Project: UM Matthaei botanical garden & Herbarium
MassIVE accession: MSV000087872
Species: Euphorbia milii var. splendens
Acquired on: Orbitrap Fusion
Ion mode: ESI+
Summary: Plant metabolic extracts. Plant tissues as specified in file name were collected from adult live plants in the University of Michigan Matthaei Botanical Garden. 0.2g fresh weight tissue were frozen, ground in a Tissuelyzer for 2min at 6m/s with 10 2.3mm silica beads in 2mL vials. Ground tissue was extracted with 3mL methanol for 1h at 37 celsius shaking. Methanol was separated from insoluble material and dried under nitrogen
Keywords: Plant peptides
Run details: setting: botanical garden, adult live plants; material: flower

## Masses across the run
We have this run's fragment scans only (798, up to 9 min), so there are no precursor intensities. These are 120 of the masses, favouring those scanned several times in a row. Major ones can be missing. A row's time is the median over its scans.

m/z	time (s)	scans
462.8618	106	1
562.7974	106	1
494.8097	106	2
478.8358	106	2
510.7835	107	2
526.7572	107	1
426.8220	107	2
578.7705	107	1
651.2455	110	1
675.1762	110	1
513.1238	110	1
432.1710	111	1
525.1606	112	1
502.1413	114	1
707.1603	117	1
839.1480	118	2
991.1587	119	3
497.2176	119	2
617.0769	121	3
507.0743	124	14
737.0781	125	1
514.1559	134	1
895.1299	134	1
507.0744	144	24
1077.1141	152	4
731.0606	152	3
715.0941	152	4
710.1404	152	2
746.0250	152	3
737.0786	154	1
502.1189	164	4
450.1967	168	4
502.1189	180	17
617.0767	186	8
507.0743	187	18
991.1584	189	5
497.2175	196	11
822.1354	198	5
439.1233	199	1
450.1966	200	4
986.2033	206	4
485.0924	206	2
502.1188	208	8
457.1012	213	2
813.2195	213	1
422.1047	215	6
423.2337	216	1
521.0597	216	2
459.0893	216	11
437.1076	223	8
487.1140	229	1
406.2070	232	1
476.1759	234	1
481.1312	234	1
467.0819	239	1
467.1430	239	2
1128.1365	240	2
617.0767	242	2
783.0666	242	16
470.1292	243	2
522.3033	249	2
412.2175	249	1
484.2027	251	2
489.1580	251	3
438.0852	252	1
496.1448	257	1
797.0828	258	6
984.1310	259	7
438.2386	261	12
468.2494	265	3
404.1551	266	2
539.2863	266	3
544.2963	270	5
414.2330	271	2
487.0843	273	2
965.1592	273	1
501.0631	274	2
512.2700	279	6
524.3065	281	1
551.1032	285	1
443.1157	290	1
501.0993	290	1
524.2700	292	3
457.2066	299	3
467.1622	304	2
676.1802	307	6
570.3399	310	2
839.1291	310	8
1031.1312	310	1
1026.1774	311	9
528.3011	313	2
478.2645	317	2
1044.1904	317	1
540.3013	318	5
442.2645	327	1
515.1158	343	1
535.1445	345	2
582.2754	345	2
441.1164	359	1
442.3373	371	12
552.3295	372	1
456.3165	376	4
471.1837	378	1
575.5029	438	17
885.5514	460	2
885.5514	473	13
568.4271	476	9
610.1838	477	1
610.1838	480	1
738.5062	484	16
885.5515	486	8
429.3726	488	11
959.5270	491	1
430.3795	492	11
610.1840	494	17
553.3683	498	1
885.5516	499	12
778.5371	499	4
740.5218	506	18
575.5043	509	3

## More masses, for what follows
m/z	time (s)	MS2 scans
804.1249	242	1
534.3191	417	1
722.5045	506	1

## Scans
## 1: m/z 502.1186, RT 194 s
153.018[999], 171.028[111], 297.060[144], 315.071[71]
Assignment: Peaks explained: 315.071 C13H15O9+, 297.060 C13H13O8+, 171.028 C7H7O5+, 153.018 C7H5O4+. Level 2: [3,4,5-trihydroxy-6-(3,4,5-trihydroxybenzoyl)oxyoxan-2-yl]methyl 3,4,5-trihydroxybenzoate | C20H20O14 | [M+NH4]+ | O=C(OCC1OC(OC(=O)c2cc(O)c(O)c(O)c2)C(O)C(O)C1O)c1cc(O)c(O)c(O)c1 No standard was run, so an isomer is possible. Compound class: Tannins.

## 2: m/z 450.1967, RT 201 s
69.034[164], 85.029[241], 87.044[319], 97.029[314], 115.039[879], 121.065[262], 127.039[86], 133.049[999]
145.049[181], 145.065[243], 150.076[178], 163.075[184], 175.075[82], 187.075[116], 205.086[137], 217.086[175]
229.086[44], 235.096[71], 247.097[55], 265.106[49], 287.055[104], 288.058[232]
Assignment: Fragment formulas: 133.049 C5H9O4+, 115.039 C5H7O3+, 87.044 C4H7O2+. osmanthuside H, OCC1(O)COC(OCC2OC(OCCc3ccc(O)cc3)C(O)C(O)C2O)C1O or a close isomer (C19H28O11, [M+NH4]+). Class: Phenols.

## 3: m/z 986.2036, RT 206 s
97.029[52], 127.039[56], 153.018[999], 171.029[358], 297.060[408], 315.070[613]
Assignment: Likely O=C(OCC1OC(OC(=O)c2cc(O)c(O)c(O)c2)C(O)C(O)C1O)c1cc(O)c(O)c(O)c1 or a close isomer (C20H20O14, [2M+NH4]+). This ion alone may not settle the call.

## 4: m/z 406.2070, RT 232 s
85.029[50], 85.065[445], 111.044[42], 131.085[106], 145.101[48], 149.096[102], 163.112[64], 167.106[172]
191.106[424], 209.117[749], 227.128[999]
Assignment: Assigned ions: 227.128 C12H19O4+, 209.117 C12H17O3+, 85.065 C5H9O+. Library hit: 12:4+3O fatty acyl hexoside; C18H28O9; [M+NH4]+; O=C(O)CC1CCC(=O)C1CC=CCCOC1OC(CO)C(O)C(O)C1O. Regioisomers cannot be ruled out by MS2. (Lipids and lipid-like molecules > Fatty Acyls)

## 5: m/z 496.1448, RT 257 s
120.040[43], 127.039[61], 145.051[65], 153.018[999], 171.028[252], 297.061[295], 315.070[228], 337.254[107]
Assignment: Peaks explained: 297.061 C13H13O8+, 171.028 C7H7O5+, 153.018 C7H5O4+. Tentatively O=C(O)C=Cc1ccc(OC2OC(COC(=O)c3cc(O)c(O)c(O)c3)C(O)C(O)C2O)cc1 or a related isomer (C22H22O12, [M+NH4]+).
Possible structures for C22H22O12 [M+NH4]+ (probability):
O=C(O)C=Cc1ccc(OC2OC(COC(=O)c3cc(O)c(O)c(O)c3)C(O)C(O)C2O)cc1, p=34%
something else, p=66%

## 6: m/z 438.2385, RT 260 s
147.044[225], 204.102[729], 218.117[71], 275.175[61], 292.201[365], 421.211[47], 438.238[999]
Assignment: The precursor loses C9H6O2 (a coumaroyl unit) to 292.201. Characteristic ions: 147.044 coumaroyl acylium. Tentative: Dicoumaroyl Spermidine (C25H31N3O4, [M+H]+), O=C(C=Cc1ccc(O)cc1)NCCCCNCCCNC(=O)C=Cc1ccc(O)cc1, or a close isomer. Class: Benzene and substituted derivatives.

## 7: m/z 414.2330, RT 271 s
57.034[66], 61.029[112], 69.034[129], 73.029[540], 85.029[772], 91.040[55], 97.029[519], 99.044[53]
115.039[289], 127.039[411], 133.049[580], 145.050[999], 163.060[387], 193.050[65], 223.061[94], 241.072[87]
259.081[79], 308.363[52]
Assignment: Assigned product ions: 145.050 C6H9O4+, 133.049 C5H9O4+, 85.029 C4H5O2+. Tentatively hexyl 6-O-pentopyranosylhexopyranoside, CCCCCCOC1OC(COC2OCC(O)C(O)C2O)C(O)C(O)C1O or a related isomer (C17H32O10, [M+NH4]+). Class: Fatty Acyls.
Possible structures for C17H32O10 [M+NH4]+ (probability):
hexyl 6-O-pentopyranosylhexopyranoside, CCCCCCOC1OC(COC2OCC(O)C(O)C2O)C(O)C(O)C1O, p=42%
1-Hexanol arabinosylglucoside, CCCCCCOC1OC(COC2OC(CO)C(O)C2O)C(O)C(O)C1O, p=9%
something else, p=49%

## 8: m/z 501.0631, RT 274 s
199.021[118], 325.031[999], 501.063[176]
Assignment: Mass differences fit C6H8O6 to 325.031. Assigned ions: 325.031 C15H10NaO7+, 199.021 C6H8NaO6+. Likely Quercetin-3-O-glucuronide, O=C(O)C1OC(Oc2c(-c3ccc(O)c(O)c3)oc3cc(O)cc(O)c3c2=O)C(O)C(O)C1O or a close isomer (C21H18O13, [M+Na]+). Class: Flavonoids.

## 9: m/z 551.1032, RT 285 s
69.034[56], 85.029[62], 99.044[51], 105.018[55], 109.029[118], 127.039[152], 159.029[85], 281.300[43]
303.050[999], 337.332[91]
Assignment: Putatively Quercetin 3-O-malonylglucoside (C24H22O15, [M+H]+): O=C(O)CC(=O)OCC1OC(Oc2c(-c3ccc(O)c(O)c3)oc3cc(O)cc(O)c3c2=O)C(O)C(O)C1O Stereochemistry is not determined. Belongs to Phenylpropanoids and polyketides > Flavonoids.

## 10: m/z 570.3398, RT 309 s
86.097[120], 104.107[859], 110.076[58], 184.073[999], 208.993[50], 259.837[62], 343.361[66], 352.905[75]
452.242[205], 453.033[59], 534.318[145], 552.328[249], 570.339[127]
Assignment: Mass differences fit 2 H2O to 534.318. Assigned ions: 552.328 C26H51NO9P+, 452.242 C20H39NO8P+, 184.073 C5H15NO4P+, 104.107 C5H14NO+. Tentatively the lipid LPC 18:1;O3 (C26H52NO10P, [M+H]+).

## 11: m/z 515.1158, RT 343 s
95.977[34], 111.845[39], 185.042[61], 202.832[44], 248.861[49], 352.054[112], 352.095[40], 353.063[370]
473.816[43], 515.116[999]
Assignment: Mass differences fit C6H10O5 to 353.063. Fragments: 353.063 C17H14NaO7+, 185.042 C6H10NaO5+. Tentatively Flavoyadorinin A, COc1cc(O)c2c(=O)c(OC3OC(CO)C(O)C(O)C3O)c(-c3ccc(O)c(OC)c3)oc2c1 or a related isomer (C23H24O12, [M+Na]+). Class: Flavonoids.

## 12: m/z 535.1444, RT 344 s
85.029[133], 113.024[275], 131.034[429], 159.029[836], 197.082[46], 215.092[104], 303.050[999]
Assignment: Fragments: 303.050 C15H11O7+, 159.029 C6H7O5+, 131.034 C5H7O4+, 113.024 C5H5O3+. Tentatively Parthenosin, CCCCOC(=O)C1OC(Oc2c(-c3ccc(O)c(O)c3)oc3cc(O)cc(O)c3c2=O)C(O)C(O)C1O or a related isomer (C25H26O13, [M+H]+). Class: Flavonoids.

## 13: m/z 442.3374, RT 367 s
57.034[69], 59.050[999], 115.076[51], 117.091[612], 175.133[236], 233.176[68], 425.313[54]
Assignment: Peaks explained: 175.133 C9H19O3+, 117.091 C6H13O2+, 59.050 C3H7O+, 57.034 C3H5O+. Likely PPG (7), CC(O)COC(C)COC(C)COC(C)COC(C)COC(C)COC(C)CO (C21H44O8, [M+NH4]+). Class: Organooxygen compounds.
Possible structures for C21H44O8 [M+NH4]+ (probability):
PPG (7), CC(O)COC(C)COC(C)COC(C)COC(C)COC(C)COC(C)CO, p=86%
CC(O)COCC(C)OCC(C)OCC(C)OCC(C)OCC(C)OCC(C)O, p=3%
something else, p=11%

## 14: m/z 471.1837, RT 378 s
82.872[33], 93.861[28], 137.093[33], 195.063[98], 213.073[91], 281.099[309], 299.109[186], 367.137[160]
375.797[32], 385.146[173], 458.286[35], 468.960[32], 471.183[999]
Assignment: Assigned product ions: 299.109 C12H20NaO7+, 281.099 C12H18NaO6+. Likely CC(O)CC(=O)OC(C)CC(=O)OC(C)CC(=O)OC(C)CC(=O)OC(C)CC(=O)O (C20H32O11, [M+Na]+). Class: Carboxylic acids and derivatives.
Possible structures for C20H32O11 [M+Na]+ (probability):
CC(O)CC(=O)OC(C)CC(=O)OC(C)CC(=O)OC(C)CC(=O)OC(C)CC(=O)O, p=77%
something else, p=23%

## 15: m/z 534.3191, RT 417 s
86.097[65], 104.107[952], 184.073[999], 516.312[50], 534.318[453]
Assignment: Fragment formulas: 184.073 C5H15NO4P+, 104.107 C5H14NO+, 86.097 C5H12N+. Probably PC 18:2, C26H48NO8P, as [M+H]+.

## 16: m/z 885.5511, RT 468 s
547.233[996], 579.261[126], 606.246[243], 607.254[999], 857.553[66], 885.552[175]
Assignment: Assigned product ions: 607.254 C35H35N4O6+, 579.261 C34H35N4O5+, 547.233 C33H31N4O4+. Tentatively Pheophytin-b, C=Cc1c(C)c2cc3nc(c4c5[nH]c(cc6nc(cc1[nH]2)C(C=O)=C6CC)c(C)c5C(=O)C4C(=O)OC)C(CCC(=O)OCC=C(C)CCCC(C)CCCC(C)CCCC(C)C)C3C or a related isomer (C55H72N4O6, [M+H]+). Class: Tetrapyrroles and derivatives.

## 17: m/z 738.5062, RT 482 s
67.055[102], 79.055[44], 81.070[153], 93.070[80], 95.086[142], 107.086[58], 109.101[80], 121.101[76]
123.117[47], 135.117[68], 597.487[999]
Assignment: Fragment formulas: 95.086 C7H11+, 81.070 C6H9+. PE 36:5, C41H72NO8P, [M+H]+; phosphatidylethanolamine by its class-specific fragments.

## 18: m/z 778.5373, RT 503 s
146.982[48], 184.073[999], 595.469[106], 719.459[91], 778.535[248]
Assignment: Assigned ions: 595.469 C32H68O7P+, 184.073 C5H15NO4P+. [M+H]+ of PC 36:6, C44H76NO8P.

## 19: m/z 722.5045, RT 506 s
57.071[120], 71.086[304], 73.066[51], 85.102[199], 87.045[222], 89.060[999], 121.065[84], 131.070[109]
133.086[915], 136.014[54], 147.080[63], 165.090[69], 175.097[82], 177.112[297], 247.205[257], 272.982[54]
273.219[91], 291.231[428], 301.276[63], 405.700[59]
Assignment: Assigned product ions: 133.086 C6H13O3+, 89.060 C4H9O2+. Tentatively CCCCCCCCCc1ccc(OCCOCCOCCOCCOCCOCCOCCOCCOCCOCCOCCO)cc1 or a related isomer (C37H68O12, [M+NH4]+). Class: Phenol ethers.
Possible structures for C37H68O12 [M+NH4]+ (probability):
CCCCCCCCCc1ccc(OCCOCCOCCOCCOCCOCCOCCOCCOCCOCCOCCO)cc1, p=37%
CCCCCCC(C)(C)c1ccc(OCCOCCOCCOCCOCCOCCOCCOCCOCCOCCOCCO)cc1, p=11%
CCC(C)CCC(CC)c1ccc(OCCOCCOCCOCCOCCOCCOCCOCCOCCOCCOCCO)cc1, p=6%
something else, p=46%

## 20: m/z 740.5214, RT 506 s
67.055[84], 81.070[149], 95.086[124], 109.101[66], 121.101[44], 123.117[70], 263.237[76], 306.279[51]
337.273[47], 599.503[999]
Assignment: Fragment formulas: 599.503 C39H67O4+, 81.070 C6H9+. Lipid: PE 36:4 (C41H74NO8P, [M+H]+).

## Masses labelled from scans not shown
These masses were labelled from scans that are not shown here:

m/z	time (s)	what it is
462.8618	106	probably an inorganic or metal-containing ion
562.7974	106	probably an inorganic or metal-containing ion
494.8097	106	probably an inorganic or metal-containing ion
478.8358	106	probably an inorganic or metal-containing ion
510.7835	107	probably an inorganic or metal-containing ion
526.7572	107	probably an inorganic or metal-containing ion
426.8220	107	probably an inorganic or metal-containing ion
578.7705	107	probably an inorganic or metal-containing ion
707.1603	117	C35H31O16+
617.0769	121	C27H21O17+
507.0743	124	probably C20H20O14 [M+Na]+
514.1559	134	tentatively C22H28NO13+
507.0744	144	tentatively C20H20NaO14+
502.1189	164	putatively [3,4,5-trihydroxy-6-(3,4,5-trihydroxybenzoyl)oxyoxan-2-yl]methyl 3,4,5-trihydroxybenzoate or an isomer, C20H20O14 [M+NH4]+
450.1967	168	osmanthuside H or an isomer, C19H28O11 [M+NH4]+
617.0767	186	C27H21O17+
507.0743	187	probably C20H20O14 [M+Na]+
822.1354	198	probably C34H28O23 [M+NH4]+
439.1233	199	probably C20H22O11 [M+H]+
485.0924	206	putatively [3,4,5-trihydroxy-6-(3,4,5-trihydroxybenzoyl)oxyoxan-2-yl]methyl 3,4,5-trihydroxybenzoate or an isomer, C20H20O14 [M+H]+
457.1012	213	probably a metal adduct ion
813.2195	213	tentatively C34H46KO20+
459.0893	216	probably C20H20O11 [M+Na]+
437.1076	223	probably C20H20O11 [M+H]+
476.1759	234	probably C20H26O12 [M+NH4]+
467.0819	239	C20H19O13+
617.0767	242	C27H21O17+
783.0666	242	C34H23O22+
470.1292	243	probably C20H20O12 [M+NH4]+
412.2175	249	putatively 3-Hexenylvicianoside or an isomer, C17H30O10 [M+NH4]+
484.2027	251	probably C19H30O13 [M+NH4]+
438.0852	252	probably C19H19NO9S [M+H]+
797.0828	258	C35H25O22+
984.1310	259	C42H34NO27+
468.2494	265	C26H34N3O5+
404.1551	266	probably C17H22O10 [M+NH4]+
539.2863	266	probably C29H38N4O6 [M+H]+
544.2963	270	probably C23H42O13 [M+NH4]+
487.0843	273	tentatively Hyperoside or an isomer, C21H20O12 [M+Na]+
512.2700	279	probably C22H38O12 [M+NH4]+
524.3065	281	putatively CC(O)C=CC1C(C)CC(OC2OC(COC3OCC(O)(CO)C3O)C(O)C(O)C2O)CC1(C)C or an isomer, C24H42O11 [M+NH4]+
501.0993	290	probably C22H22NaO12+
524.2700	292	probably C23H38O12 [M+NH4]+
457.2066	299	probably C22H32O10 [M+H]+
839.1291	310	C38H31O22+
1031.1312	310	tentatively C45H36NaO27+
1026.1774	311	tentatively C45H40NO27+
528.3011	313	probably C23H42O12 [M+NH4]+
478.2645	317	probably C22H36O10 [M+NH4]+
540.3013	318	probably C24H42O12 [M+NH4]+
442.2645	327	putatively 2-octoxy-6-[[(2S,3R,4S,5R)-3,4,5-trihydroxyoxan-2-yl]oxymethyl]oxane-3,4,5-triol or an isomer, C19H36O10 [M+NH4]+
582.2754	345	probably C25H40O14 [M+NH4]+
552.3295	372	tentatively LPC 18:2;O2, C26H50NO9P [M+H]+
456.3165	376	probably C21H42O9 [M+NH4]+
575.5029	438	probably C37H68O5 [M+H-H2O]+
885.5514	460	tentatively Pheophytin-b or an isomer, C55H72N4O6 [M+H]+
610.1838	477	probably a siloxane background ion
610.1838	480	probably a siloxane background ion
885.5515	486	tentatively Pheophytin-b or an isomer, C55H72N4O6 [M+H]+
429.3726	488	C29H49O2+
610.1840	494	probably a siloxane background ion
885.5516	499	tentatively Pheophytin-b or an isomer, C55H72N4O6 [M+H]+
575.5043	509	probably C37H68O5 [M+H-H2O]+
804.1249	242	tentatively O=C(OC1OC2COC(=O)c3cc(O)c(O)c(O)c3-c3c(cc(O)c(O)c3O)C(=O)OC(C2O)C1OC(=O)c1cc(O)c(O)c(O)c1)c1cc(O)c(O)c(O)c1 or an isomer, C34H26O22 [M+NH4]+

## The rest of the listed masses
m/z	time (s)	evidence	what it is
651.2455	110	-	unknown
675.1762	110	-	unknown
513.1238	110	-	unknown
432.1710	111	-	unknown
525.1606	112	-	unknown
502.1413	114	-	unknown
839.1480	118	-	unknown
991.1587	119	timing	probably [2M+Na]+ of the molecule that gives 507.0743 (C20H20O14)
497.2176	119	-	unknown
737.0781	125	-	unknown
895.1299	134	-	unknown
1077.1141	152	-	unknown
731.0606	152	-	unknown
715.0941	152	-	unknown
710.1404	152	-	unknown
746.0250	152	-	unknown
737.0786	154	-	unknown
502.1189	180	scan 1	putatively [3,4,5-trihydroxy-6-(3,4,5-trihydroxybenzoyl)oxyoxan-2-yl]methyl 3,4,5-trihydroxybenzoate or an isomer, C20H20O14 [M+NH4]+
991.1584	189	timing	probably [2M+Na]+ of the molecule that gives 507.0743 (C20H20O14)
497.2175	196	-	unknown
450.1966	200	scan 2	osmanthuside H or an isomer, C19H28O11 [M+NH4]+
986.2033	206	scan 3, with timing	likely O=C(OCC1OC(OC(=O)c2cc(O)c(O)c(O)c2)C(O)C(O)C1O)c1cc(O)c(O)c(O)c1 or an isomer, C20H20O14 [2M+NH4]+, though it may just be [2M+NH4]+ of the molecule that gives 485.0924 (C20H20O14)
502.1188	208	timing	probably [M+NH4]+ of the molecule that gives 485.0924 (C20H20O14)
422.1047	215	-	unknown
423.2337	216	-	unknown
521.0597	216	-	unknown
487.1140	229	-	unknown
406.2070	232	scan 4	putatively 12:4+3O fatty acyl hexoside or an isomer, C18H28O9 [M+NH4]+
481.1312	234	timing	probably [M+Na]+ of the molecule that gives 476.1759 (C20H26O12)
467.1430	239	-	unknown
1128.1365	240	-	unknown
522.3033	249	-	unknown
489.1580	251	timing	probably [M+Na]+ of the molecule that gives 484.2027 (C19H30O13)
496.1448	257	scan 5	tentatively O=C(O)C=Cc1ccc(OC2OC(COC(=O)c3cc(O)c(O)c(O)c3)C(O)C(O)C2O)cc1 or an isomer, C22H22O12 [M+NH4]+
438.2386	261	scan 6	tentatively Dicoumaroyl Spermidine or an isomer, C25H31N3O4 [M+H]+
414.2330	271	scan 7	tentatively hexyl 6-O-pentopyranosylhexopyranoside or an isomer, C17H32O10 [M+NH4]+
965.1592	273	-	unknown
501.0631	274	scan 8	likely Quercetin-3-O-glucuronide or an isomer, C21H18O13 [M+Na]+
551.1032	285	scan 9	putatively Quercetin 3-O-malonylglucoside or an isomer, C24H22O15 [M+H]+
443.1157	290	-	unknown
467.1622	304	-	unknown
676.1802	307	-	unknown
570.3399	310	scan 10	tentatively LPC 18:1;O3, C26H52NO10P [M+H]+
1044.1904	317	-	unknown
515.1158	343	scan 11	tentatively Flavoyadorinin A or an isomer, C23H24O12 [M+Na]+
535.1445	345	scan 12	tentatively Parthenosin or an isomer, C25H26O13 [M+H]+
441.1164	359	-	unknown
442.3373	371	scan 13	likely PPG (7), C21H44O8 [M+NH4]+, usually a lab contaminant
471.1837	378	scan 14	likely CC(O)CC(=O)OC(C)CC(=O)OC(C)CC(=O)OC(C)CC(=O)OC(C)CC(=O)O, C20H32O11 [M+Na]+
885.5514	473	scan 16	tentatively Pheophytin-b or an isomer, C55H72N4O6 [M+H]+
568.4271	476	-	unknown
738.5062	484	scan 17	PE 36:5, C41H72NO8P [M+H]+
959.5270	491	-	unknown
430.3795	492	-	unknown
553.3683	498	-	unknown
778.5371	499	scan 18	PC 36:6, C44H76NO8P [M+H]+
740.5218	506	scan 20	PE 36:4, C41H74NO8P [M+H]+
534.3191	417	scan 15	likely PC 18:2, C26H48NO8P [M+H]+
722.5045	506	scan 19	tentatively CCCCCCCCCc1ccc(OCCOCCOCCOCCOCCOCCOCCOCCOCCOCCOCCO)cc1 or an isomer, C37H68O12 [M+NH4]+, usually a lab contaminant

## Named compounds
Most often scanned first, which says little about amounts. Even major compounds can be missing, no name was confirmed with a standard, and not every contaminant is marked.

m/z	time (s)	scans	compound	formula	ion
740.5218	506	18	PE 36:4	C41H74NO8P	[M+H]+
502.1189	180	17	putatively [3,4,5-trihydroxy-6-(3,4,5-trihydroxybenzoyl)oxyoxan-2-yl]methyl 3,4,5-trihydroxybenzoate or an isomer	C20H20O14	[M+NH4]+
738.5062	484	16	PE 36:5	C41H72NO8P	[M+H]+
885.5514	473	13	tentatively Pheophytin-b or an isomer	C55H72N4O6	[M+H]+
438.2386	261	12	tentatively Dicoumaroyl Spermidine or an isomer	C25H31N3O4	[M+H]+
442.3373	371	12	likely PPG (7), usually a lab contaminant	C21H44O8	[M+NH4]+
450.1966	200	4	osmanthuside H or an isomer	C19H28O11	[M+NH4]+
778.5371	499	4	PC 36:6	C44H76NO8P	[M+H]+
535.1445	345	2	tentatively Parthenosin or an isomer	C25H26O13	[M+H]+
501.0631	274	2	likely Quercetin-3-O-glucuronide or an isomer	C21H18O13	[M+Na]+
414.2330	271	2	tentatively hexyl 6-O-pentopyranosylhexopyranoside or an isomer	C17H32O10	[M+NH4]+
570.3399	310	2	tentatively LPC 18:1;O3	C26H52NO10P	[M+H]+
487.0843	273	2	tentatively Hyperoside or an isomer	C21H20O12	[M+Na]+
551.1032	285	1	putatively Quercetin 3-O-malonylglucoside or an isomer	C24H22O15	[M+H]+
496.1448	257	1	tentatively O=C(O)C=Cc1ccc(OC2OC(COC(=O)c3cc(O)c(O)c(O)c3)C(O)C(O)C2O)cc1 or an isomer	C22H22O12	[M+NH4]+
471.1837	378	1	likely CC(O)CC(=O)OC(C)CC(=O)OC(C)CC(=O)OC(C)CC(=O)OC(C)CC(=O)O	C20H32O11	[M+Na]+
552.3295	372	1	tentatively LPC 18:2;O2	C26H50NO9P	[M+H]+
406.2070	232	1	putatively 12:4+3O fatty acyl hexoside or an isomer	C18H28O9	[M+NH4]+
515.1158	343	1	tentatively Flavoyadorinin A or an isomer	C23H24O12	[M+Na]+
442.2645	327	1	putatively 2-octoxy-6-[[(2S,3R,4S,5R)-3,4,5-trihydroxyoxan-2-yl]oxymethyl]oxane-3,4,5-triol or an isomer	C19H36O10	[M+NH4]+
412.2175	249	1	putatively 3-Hexenylvicianoside or an isomer	C17H30O10	[M+NH4]+
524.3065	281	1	putatively CC(O)C=CC1C(C)CC(OC2OC(COC3OCC(O)(CO)C3O)C(O)C(O)C2O)CC1(C)C or an isomer	C24H42O11	[M+NH4]+
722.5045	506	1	tentatively CCCCCCCCCc1ccc(OCCOCCOCCOCCOCCOCCOCCOCCOCCOCCOCCO)cc1 or an isomer, usually a lab contaminant	C37H68O12	[M+NH4]+
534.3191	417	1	likely PC 18:2	C26H48NO8P	[M+H]+
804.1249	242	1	tentatively O=C(OC1OC2COC(=O)c3cc(O)c(O)c(O)c3-c3c(cc(O)c(O)c3O)C(=O)OC(C2O)C1OC(=O)c1cc(O)c(O)c(O)c1)c1cc(O)c(O)c(O)c1 or an isomer	C34H26O22	[M+NH4]+